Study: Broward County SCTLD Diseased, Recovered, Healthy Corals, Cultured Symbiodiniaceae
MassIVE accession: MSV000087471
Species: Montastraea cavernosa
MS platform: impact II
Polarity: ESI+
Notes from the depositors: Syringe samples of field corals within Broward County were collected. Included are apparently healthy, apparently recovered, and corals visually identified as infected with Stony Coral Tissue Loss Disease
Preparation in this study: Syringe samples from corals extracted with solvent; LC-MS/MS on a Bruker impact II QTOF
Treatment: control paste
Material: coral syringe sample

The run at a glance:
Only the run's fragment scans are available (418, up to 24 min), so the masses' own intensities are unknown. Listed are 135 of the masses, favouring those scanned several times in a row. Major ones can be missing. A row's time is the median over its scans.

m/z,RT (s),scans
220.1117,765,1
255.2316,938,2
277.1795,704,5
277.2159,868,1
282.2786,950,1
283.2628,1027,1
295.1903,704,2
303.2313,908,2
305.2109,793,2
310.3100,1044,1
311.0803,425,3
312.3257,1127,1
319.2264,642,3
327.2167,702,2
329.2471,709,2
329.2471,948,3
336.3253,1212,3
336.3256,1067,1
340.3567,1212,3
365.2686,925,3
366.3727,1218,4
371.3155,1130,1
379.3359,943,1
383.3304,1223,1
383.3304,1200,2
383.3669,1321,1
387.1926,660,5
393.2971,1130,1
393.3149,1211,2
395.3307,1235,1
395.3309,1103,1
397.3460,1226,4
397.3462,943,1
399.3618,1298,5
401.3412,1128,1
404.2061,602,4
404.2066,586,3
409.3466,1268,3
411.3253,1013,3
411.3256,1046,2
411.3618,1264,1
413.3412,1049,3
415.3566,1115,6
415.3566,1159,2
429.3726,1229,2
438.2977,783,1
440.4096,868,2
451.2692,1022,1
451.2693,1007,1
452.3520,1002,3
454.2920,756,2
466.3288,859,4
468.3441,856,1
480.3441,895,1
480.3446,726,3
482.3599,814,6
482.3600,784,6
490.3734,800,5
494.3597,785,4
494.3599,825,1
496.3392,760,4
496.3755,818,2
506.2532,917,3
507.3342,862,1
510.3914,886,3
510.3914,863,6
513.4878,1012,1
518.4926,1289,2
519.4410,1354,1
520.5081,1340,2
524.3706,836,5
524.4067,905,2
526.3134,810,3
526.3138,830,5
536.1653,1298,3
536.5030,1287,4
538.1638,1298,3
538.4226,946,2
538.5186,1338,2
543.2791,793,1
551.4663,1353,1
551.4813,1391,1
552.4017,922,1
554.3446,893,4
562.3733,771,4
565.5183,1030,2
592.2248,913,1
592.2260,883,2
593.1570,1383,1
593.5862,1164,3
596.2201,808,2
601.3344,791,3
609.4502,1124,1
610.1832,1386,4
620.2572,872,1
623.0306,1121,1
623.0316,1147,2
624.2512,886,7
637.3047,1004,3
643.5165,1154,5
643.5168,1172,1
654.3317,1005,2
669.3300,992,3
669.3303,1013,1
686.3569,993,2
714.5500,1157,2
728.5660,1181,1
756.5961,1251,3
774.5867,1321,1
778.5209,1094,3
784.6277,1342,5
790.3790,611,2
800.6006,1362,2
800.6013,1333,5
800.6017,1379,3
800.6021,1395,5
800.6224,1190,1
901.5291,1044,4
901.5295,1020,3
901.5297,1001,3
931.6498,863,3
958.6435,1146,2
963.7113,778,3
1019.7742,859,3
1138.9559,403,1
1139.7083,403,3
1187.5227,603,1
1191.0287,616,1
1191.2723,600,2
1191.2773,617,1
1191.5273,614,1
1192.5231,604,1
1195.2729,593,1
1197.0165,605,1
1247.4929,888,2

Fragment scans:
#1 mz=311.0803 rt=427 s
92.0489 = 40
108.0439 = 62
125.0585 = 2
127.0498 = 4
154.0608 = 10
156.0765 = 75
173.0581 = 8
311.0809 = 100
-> Neutral formula C12H14N4O4S ([M+H]+); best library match Sulfadimethoxine, SMILES COc1cc(NS(=O)(=O)c2ccc(N)cc2)nc(OC)n1. Isomers are not excluded. Belongs to Benzenoids / Benzene and substituted derivatives.
Peak formulas, by exact mass:
- 92.0489 C6H6N+
- 108.0439 C6H6NO+
- 125.0585 C7H9O2+
- 127.0498 C5H7N2O2+
- 154.0608 C6H8N3O2+
- 156.0765 C6H10N3O2+
- 173.0581 C9H7N3O+•
- 311.0809 precursor

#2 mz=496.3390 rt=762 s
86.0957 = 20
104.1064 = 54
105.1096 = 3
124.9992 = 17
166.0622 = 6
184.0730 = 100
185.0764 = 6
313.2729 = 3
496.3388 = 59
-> Fragments are those of a lysophosphatidylcholine. Mass fits LPC 16:0, C24H50NO7P, as [M+H]+. Branching and the place of the chain on the backbone are not determined.
Peak formulas, by exact mass:
- 86.0957 C5H12N+
- 104.1064 C5H14NO+
- 124.9992 C2H6O4P+
- 166.0622 C5H13NO3P+
- 184.0730 C5H15NO4P+
- 496.3388 precursor

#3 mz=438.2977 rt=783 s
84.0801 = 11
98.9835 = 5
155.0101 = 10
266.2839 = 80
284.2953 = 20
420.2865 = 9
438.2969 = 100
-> C21H44NO6P, seen as [M+H]+: LPE O-16:1. The chain is known only by its carbons and double bonds. Compound class: ether lysophosphatidylethanolamine.
Peak formulas, by exact mass:
- 84.0801 C5H10N+
- 98.9835 H4O4P+
- 155.0101 C3H8O5P+
- 266.2839 C18H36N+
- 420.2865 C21H43NO5P+
- 438.2969 precursor

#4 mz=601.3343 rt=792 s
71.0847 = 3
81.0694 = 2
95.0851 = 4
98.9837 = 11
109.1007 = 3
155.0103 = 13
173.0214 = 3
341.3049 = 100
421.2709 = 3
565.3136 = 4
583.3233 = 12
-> Likely the lipid LPI 18:0 (C27H53O12P, [M+H]+). Confidence 0.74.
Peak formulas, by exact mass:
- 98.9837 H4O4P+
- 155.0103 C3H8O5P+
- 341.3049 C21H41O3+
- 583.3233 C27H52O11P+

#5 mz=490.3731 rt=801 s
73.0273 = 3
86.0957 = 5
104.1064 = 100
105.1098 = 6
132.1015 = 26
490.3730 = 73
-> [M+H]+ of C26H51NO7; probably LDGCC 16:0, CCCCCCCCCCCCCCCC(=O)OCC(O)COC(OCC[N+](C)(C)C)C(=O)[O-] or a near isomer. Confidence 0.84.
Peak formulas, by exact mass:
- 86.0957 C5H12N+
- 104.1064 C5H14NO+
- 132.1015 C6H14NO2+
- 490.3730 precursor

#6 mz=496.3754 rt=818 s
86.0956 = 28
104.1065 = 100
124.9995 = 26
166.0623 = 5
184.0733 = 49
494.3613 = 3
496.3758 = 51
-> Likely the lipid LPC O-17:0 (C25H54NO6P, [M+H]+). Confidence 0.80.
Peak formulas, by exact mass:
- 86.0956 C5H12N+
- 104.1065 C5H14NO+
- 124.9995 C2H6O4P+
- 166.0623 C5H13NO3P+
- 184.0733 C5H15NO4P+
- 496.3758 precursor

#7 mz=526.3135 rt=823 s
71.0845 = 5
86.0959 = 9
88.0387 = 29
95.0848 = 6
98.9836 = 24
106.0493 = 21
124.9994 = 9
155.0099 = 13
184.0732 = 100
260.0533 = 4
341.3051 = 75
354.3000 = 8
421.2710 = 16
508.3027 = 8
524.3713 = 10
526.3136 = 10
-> A weak lead: LPS 18:0, C24H48NO9P, [M+H]+. Confidence 0.60.
Peak formulas, by exact mass:
- 71.0845 C5H11+
- 86.0959 C5H12N+
- 88.0387 C3H6NO2+
- 95.0848 C7H11+
- 98.9836 H4O4P+
- 106.0493 C3H8NO3+
- 124.9994 C2H6O4P+
- 155.0099 C3H8O5P+
- 184.0732 C5H15NO4P+
- 354.3000 C21H40NO3+
- 421.2710 C21H42O6P+
- 508.3027 C24H47NO8P+
- 526.3136 precursor

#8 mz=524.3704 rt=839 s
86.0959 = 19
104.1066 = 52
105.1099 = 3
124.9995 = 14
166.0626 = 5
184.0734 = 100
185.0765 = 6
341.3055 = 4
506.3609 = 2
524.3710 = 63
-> Fragments are those of a lysophosphatidylcholine. Mass fits LPC 18:0, C26H54NO7P, as [M+H]+. The spectrum gives chain length, not branching or attachment site.
Peak formulas, by exact mass:
- 86.0959 C5H12N+
- 104.1066 C5H14NO+
- 124.9995 C2H6O4P+
- 166.0626 C5H13NO3P+
- 184.0734 C5H15NO4P+
- 524.3710 precursor

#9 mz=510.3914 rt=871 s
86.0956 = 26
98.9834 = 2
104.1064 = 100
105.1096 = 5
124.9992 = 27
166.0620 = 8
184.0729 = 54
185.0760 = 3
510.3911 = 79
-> C26H56NO6P, seen as [M+H]+: LPC O-18:0.
Peak formulas, by exact mass:
- 86.0956 C5H12N+
- 98.9834 H4O4P+
- 104.1064 C5H14NO+
- 124.9992 C2H6O4P+
- 166.0620 C5H13NO3P+
- 184.0729 C5H15NO4P+
- 510.3911 precursor

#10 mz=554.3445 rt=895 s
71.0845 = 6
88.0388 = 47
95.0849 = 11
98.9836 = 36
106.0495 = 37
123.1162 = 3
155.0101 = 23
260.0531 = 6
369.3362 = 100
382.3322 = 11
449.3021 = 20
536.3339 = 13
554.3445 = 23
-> Lipid LPS 20:0 (C26H52NO9P, [M+H]+); chains and positions are not fixed. Confidence 0.92.
Peak formulas, by exact mass:
- 71.0845 C5H11+
- 88.0388 C3H6NO2+
- 95.0849 C7H11+
- 98.9836 H4O4P+
- 106.0495 C3H8NO3+
- 155.0101 C3H8O5P+
- 369.3362 C23H45O3+
- 449.3021 C23H46O6P+
- 536.3339 C26H51NO8P+
- 554.3445 precursor

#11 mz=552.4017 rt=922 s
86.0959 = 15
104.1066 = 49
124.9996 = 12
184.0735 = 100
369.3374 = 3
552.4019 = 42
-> Fragments are those of a lysophosphatidylcholine. Mass fits LPC 20:0, C28H58NO7P, as [M+H]+.
Peak formulas, by exact mass:
- 86.0959 C5H12N+
- 104.1066 C5H14NO+
- 124.9996 C2H6O4P+
- 184.0735 C5H15NO4P+
- 552.4019 precursor

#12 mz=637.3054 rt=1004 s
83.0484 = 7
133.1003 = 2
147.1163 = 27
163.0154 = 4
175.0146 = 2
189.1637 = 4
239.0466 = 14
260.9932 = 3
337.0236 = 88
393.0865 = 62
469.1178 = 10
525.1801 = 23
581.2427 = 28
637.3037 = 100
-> [M+H]+ of C33H50O8P2; best candidate, uncertain: CC(C)(C)c1ccc(OP2(=O)OCC3(CO2)COP(=O)(Oc2ccc(C(C)(C)C)cc2C(C)(C)C)OC3)c(C(C)(C)C)c1. Confidence 0.64.
Peak formulas, by exact mass:
- 83.0484 C5H7O+
- 147.1163 C11H15+
- 163.0154 C5H8O4P+
- 189.1637 C14H21+
- 239.0466 C11H12O4P+
- 337.0236 C11H15O8P2+
- 637.3037 precursor
Ranked candidates for C33H50O8P2 [M+H]+:
- CC(C)(C)c1ccc(OP2(=O)OCC3(CO2)COP(=O)(Oc2ccc(C(C)(C)C)cc2C(C)(C)C)OC3)c(C(C)(C)C)c1 64%
- not listed 36%

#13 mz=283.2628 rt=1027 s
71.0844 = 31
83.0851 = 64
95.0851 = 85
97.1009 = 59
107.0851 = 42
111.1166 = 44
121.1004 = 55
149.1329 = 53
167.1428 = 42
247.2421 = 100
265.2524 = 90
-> A weak lead: FA 18:1, C18H34O2, [M+H]+. Confidence 0.60.
Peak formulas, by exact mass:
- 71.0844 C5H11+
- 83.0851 C6H11+
- 95.0851 C7H11+
- 97.1009 C7H13+
- 107.0851 C8H11+
- 111.1166 C8H15+
- 121.1004 C9H13+
- 149.1329 C11H17+
- 167.1428 C11H19O+
- 247.2421 C18H31+
- 265.2524 C18H33O+

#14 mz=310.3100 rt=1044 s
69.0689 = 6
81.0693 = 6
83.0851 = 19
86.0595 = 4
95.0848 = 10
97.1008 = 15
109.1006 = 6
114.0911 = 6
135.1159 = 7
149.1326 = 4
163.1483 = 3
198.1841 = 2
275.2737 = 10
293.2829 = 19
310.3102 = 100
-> A weak lead: FA 20:1 amide, C20H39NO, [M+H]+. Confidence 0.51.
Peak formulas, by exact mass:
- 69.0689 C5H9+
- 81.0693 C6H9+
- 83.0851 C6H11+
- 86.0595 C4H8NO+
- 95.0848 C7H11+
- 97.1008 C7H13+
- 109.1006 C8H13+
- 114.0911 C6H12NO+
- 135.1159 C10H15+
- 149.1326 C11H17+
- 163.1483 C12H19+
- 198.1841 C12H24NO+
- 293.2829 C20H37O+
- 310.3102 precursor

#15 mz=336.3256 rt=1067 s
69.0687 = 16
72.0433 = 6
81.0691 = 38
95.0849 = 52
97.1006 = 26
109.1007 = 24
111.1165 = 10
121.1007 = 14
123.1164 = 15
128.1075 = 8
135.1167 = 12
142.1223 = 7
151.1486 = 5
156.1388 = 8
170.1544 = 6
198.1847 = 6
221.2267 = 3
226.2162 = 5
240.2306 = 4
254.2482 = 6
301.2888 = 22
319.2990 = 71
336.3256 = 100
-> A weak lead: FA 22:2 amide, C22H41NO, [M+H]+. Confidence 0.60.
Peak formulas, by exact mass:
- 69.0687 C5H9+
- 72.0433 C3H6NO+
- 81.0691 C6H9+
- 95.0849 C7H11+
- 97.1006 C7H13+
- 109.1007 C8H13+
- 111.1165 C8H15+
- 121.1007 C9H13+
- 123.1164 C9H15+
- 128.1075 C7H14NO+
- 135.1167 C10H15+
- 142.1223 C8H16NO+
- 156.1388 C9H18NO+
- 198.1847 C12H24NO+
- 226.2162 C14H28NO+
- 240.2306 C15H30NO+
- 301.2888 C22H37+
- 319.2990 C22H39O+
- 336.3256 precursor

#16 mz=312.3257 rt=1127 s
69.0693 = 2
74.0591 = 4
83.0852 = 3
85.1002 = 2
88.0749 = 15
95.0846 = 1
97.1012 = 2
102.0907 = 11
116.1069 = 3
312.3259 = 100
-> [M+H]+ of C20H41NO; a weak lead is Icosanamide, CCCCCCCCCCCCCCCCCCCC(N)=O or something close to it. Confidence 0.52.
Peak formulas, by exact mass:
- 69.0693 C5H9+
- 74.0591 C3H8NO+
- 83.0852 C6H11+
- 85.1002 C6H13+
- 88.0749 C4H10NO+
- 95.0846 C7H11+
- 97.1012 C7H13+
- 102.0907 C5H12NO+
- 116.1069 C6H14NO+
- 312.3259 precursor
Ranked candidates for C20H41NO [M+H]+:
- Icosanamide, CCCCCCCCCCCCCCCCCCCC(N)=O 35%
- not listed 65%

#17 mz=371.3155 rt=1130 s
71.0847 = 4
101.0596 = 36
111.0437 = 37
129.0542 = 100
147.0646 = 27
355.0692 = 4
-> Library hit: Di(2-ethylhexyl) adipate; C22H42O4; [M+H]+; CCCCC(CC)COC(=O)CCCCC(=O)OCC(CC)CCCC. No standard was run, so an isomer is possible.
Peak formulas, by exact mass:
- 71.0847 C5H11+
- 101.0596 C5H9O2+
- 111.0437 C6H7O2+
- 129.0542 C6H9O3+
- 147.0646 C6H11O4+

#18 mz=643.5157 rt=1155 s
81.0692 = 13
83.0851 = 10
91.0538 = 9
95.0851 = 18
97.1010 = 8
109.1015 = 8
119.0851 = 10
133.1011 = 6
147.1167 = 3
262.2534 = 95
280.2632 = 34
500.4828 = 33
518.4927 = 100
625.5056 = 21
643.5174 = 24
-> [M+H]+ of C36H71N2O5P; a weak lead is CCCCCCCCCC=CCCC=CC(O)C(COP(=O)(O)CCN)NC(=O)CCCCCCCCCCCCCCC or something close to it. Confidence 0.58.
Peak formulas, by exact mass:
- 81.0692 C6H9+
- 83.0851 C6H11+
- 91.0538 C7H7+
- 95.0851 C7H11+
- 97.1010 C7H13+
- 109.1015 C8H13+
- 119.0851 C9H11+
- 133.1011 C10H13+
- 280.2632 C18H34NO+
- 518.4927 C34H64NO2+
- 625.5056 C36H70N2O4P+
- 643.5174 precursor

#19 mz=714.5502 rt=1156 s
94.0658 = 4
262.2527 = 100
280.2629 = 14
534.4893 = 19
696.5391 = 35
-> Likely the lipid HexCer 34:2;O3 (C40H75NO9, [M+H]+). Confidence 0.73.
Peak formulas, by exact mass:
- 262.2527 C18H32N+
- 280.2629 C18H34NO+
- 696.5391 C40H74NO8+

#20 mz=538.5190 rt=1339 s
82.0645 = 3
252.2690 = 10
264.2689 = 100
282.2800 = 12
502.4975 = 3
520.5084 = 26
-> C34H67NO3, seen as [M+H]+: Cer 18:1;O2/16:0.
Peak formulas, by exact mass:
- 502.4975 C34H64NO+
- 520.5084 C34H66NO2+

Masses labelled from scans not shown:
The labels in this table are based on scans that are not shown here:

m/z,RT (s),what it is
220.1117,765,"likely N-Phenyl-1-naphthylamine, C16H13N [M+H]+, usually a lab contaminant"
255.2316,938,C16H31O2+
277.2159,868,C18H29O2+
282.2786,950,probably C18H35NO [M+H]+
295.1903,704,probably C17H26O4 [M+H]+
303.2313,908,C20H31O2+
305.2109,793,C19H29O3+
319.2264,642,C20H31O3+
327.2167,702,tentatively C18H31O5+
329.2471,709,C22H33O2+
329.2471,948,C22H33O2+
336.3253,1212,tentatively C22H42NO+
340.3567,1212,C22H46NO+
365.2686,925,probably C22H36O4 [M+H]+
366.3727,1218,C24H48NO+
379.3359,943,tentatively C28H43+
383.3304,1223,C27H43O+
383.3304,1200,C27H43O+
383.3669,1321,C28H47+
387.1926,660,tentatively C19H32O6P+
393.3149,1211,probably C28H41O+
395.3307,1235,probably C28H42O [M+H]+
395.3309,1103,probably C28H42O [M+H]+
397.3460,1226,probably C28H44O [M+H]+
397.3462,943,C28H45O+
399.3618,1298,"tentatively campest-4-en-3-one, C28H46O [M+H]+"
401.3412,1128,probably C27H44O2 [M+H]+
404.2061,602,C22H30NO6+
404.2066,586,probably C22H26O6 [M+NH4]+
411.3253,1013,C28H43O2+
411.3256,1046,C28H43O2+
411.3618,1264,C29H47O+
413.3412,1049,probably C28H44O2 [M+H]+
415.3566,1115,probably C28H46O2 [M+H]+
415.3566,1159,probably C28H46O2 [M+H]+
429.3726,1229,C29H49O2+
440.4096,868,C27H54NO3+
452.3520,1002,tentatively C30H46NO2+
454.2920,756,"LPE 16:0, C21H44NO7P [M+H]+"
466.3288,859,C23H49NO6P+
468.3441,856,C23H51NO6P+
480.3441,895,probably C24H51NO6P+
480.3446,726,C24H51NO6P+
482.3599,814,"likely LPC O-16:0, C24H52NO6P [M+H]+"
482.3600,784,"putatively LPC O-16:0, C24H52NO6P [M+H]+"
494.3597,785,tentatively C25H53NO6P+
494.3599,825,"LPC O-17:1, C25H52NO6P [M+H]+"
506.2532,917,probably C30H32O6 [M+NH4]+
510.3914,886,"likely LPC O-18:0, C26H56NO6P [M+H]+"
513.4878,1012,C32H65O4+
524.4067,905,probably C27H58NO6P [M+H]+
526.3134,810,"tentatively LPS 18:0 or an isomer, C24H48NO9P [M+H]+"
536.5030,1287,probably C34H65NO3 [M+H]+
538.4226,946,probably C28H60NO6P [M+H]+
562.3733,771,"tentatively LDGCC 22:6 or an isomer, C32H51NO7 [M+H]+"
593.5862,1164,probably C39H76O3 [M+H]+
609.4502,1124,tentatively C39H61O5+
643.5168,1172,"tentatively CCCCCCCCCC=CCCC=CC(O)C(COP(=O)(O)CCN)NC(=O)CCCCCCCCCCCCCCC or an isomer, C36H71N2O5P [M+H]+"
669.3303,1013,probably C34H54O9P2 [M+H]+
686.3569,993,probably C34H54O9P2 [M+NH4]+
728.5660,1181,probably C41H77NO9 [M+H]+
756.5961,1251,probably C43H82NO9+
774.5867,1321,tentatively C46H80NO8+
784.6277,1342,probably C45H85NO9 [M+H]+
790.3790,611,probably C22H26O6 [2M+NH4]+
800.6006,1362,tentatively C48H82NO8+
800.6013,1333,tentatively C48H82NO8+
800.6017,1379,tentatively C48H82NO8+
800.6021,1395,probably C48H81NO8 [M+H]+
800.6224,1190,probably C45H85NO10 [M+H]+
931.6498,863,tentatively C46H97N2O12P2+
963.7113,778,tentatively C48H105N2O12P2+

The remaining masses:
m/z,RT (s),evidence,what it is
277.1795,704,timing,probably [M+H-H2O]+ of the molecule that gives 295.1903 (C17H26O4)
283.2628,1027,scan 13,"tentatively FA 18:1, C18H34O2 [M+H]+"
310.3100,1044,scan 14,"tentatively FA 20:1 amide, C20H39NO [M+H]+"
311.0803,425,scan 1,"putatively Sulfadimethoxine, C12H14N4O4S [M+H]+, often an added standard"
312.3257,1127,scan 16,"tentatively Icosanamide or an isomer, C20H41NO [M+H]+"
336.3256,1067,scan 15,"tentatively FA 22:2 amide, C22H41NO [M+H]+, usually a lab contaminant"
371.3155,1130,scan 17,"putatively Di(2-ethylhexyl) adipate, C22H42O4 [M+H]+, usually a lab contaminant"
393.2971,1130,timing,"probably [M+Na]+ of the molecule that gives 371.3155 (putatively Di(2-ethylhexyl) adipate), usually a lab contaminant"
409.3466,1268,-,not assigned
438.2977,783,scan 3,"putatively LPE O-16:1, C21H44NO6P [M+H]+"
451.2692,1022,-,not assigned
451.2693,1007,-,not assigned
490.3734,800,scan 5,"likely LDGCC 16:0 or an isomer, C26H51NO7 [M+H]+"
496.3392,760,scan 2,"LPC 16:0, C24H50NO7P [M+H]+"
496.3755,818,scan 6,"likely LPC O-17:0, C25H54NO6P [M+H]+"
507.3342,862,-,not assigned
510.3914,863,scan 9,"putatively LPC O-18:0, C26H56NO6P [M+H]+"
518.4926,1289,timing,probably [M+H-H2O]+ of the molecule that gives 536.5030 (C34H65NO3)
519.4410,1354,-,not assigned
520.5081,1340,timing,probably [M+H-H2O]+ of the molecule that gives 538.5186 (putatively Cer 18:1;O2/16:0)
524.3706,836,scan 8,"LPC 18:0, C26H54NO7P [M+H]+"
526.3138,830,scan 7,"tentatively LPS 18:0, C24H48NO9P [M+H]+"
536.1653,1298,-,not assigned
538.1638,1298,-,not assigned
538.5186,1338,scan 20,"putatively Cer 18:1;O2/16:0, C34H67NO3 [M+H]+"
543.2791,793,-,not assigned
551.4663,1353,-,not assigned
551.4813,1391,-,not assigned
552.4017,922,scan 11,"LPC 20:0, C28H58NO7P [M+H]+"
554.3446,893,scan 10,"LPS 20:0, C26H52NO9P [M+H]+"
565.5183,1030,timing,probably [2M+H]+ of the molecule that gives 283.2628 (tentatively FA 18:1)
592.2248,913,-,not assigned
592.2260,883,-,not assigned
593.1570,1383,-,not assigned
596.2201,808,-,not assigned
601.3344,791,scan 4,"likely LPI 18:0, C27H53O12P [M+H]+"
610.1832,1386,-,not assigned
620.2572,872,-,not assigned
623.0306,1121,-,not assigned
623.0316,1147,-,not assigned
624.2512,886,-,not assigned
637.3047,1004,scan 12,"tentatively CC(C)(C)c1ccc(OP2(=O)OCC3(CO2)COP(=O)(Oc2ccc(C(C)(C)C)cc2C(C)(C)C)OC3)c(C(C)(C)C)c1, C33H50O8P2 [M+H]+, usually a lab contaminant"
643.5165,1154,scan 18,"tentatively CCCCCCCCCC=CCCC=CC(O)C(COP(=O)(O)CCN)NC(=O)CCCCCCCCCCCCCCC or an isomer, C36H71N2O5P [M+H]+"
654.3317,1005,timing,"probably [M+NH4]+ of the molecule that gives 637.3047 (C33H50O8P2), usually a lab contaminant"
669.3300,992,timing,probably [M+H]+ of the molecule that gives 686.3569 (C34H54O9P2)
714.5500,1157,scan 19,"likely HexCer 34:2;O3, C40H75NO9 [M+H]+"
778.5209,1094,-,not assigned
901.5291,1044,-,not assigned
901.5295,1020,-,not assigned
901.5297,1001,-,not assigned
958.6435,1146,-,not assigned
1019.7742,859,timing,probably [2M+H]+ of the molecule that gives 510.3914 (putatively LPC O-18:0)
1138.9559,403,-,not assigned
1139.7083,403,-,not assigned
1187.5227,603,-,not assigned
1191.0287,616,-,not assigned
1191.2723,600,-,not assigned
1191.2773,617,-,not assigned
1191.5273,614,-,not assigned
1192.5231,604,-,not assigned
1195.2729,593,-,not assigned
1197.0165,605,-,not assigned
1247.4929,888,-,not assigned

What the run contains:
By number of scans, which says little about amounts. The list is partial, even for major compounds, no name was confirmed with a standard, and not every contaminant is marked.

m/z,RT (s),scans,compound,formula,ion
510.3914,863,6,putatively LPC O-18:0,C26H56NO6P,[M+H]+
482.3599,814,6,likely LPC O-16:0,C24H52NO6P,[M+H]+
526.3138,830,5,tentatively LPS 18:0,C24H48NO9P,[M+H]+
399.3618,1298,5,tentatively campest-4-en-3-one,C28H46O,[M+H]+
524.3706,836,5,LPC 18:0,C26H54NO7P,[M+H]+
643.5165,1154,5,tentatively CCCCCCCCCC=CCCC=CC(O)C(COP(=O)(O)CCN)NC(=O)CCCCCCCCCCCCCCC or an isomer,C36H71N2O5P,[M+H]+
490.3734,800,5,likely LDGCC 16:0 or an isomer,C26H51NO7,[M+H]+
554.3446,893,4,LPS 20:0,C26H52NO9P,[M+H]+
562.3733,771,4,tentatively LDGCC 22:6 or an isomer,C32H51NO7,[M+H]+
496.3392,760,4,LPC 16:0,C24H50NO7P,[M+H]+
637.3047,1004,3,"tentatively CC(C)(C)c1ccc(OP2(=O)OCC3(CO2)COP(=O)(Oc2ccc(C(C)(C)C)cc2C(C)(C)C)OC3)c(C(C)(C)C)c1, usually a lab contaminant",C33H50O8P2,[M+H]+
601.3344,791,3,likely LPI 18:0,C27H53O12P,[M+H]+
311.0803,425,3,"putatively Sulfadimethoxine, often an added standard",C12H14N4O4S,[M+H]+
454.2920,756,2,LPE 16:0,C21H44NO7P,[M+H]+
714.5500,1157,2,likely HexCer 34:2;O3,C40H75NO9,[M+H]+
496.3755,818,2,likely LPC O-17:0,C25H54NO6P,[M+H]+
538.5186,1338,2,putatively Cer 18:1;O2/16:0,C34H67NO3,[M+H]+
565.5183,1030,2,tentatively FA 18:1,C18H34O2,probably [2M+H]+
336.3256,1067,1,"tentatively FA 22:2 amide, usually a lab contaminant",C22H41NO,[M+H]+
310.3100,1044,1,tentatively FA 20:1 amide,C20H39NO,[M+H]+
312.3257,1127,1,tentatively Icosanamide or an isomer,C20H41NO,[M+H]+
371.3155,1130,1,"putatively Di(2-ethylhexyl) adipate, usually a lab contaminant",C22H42O4,[M+H]+
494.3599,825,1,LPC O-17:1,C25H52NO6P,[M+H]+
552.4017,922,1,LPC 20:0,C28H58NO7P,[M+H]+
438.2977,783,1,putatively LPE O-16:1,C21H44NO6P,[M+H]+
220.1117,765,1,"likely N-Phenyl-1-naphthylamine, usually a lab contaminant",C16H13N,[M+H]+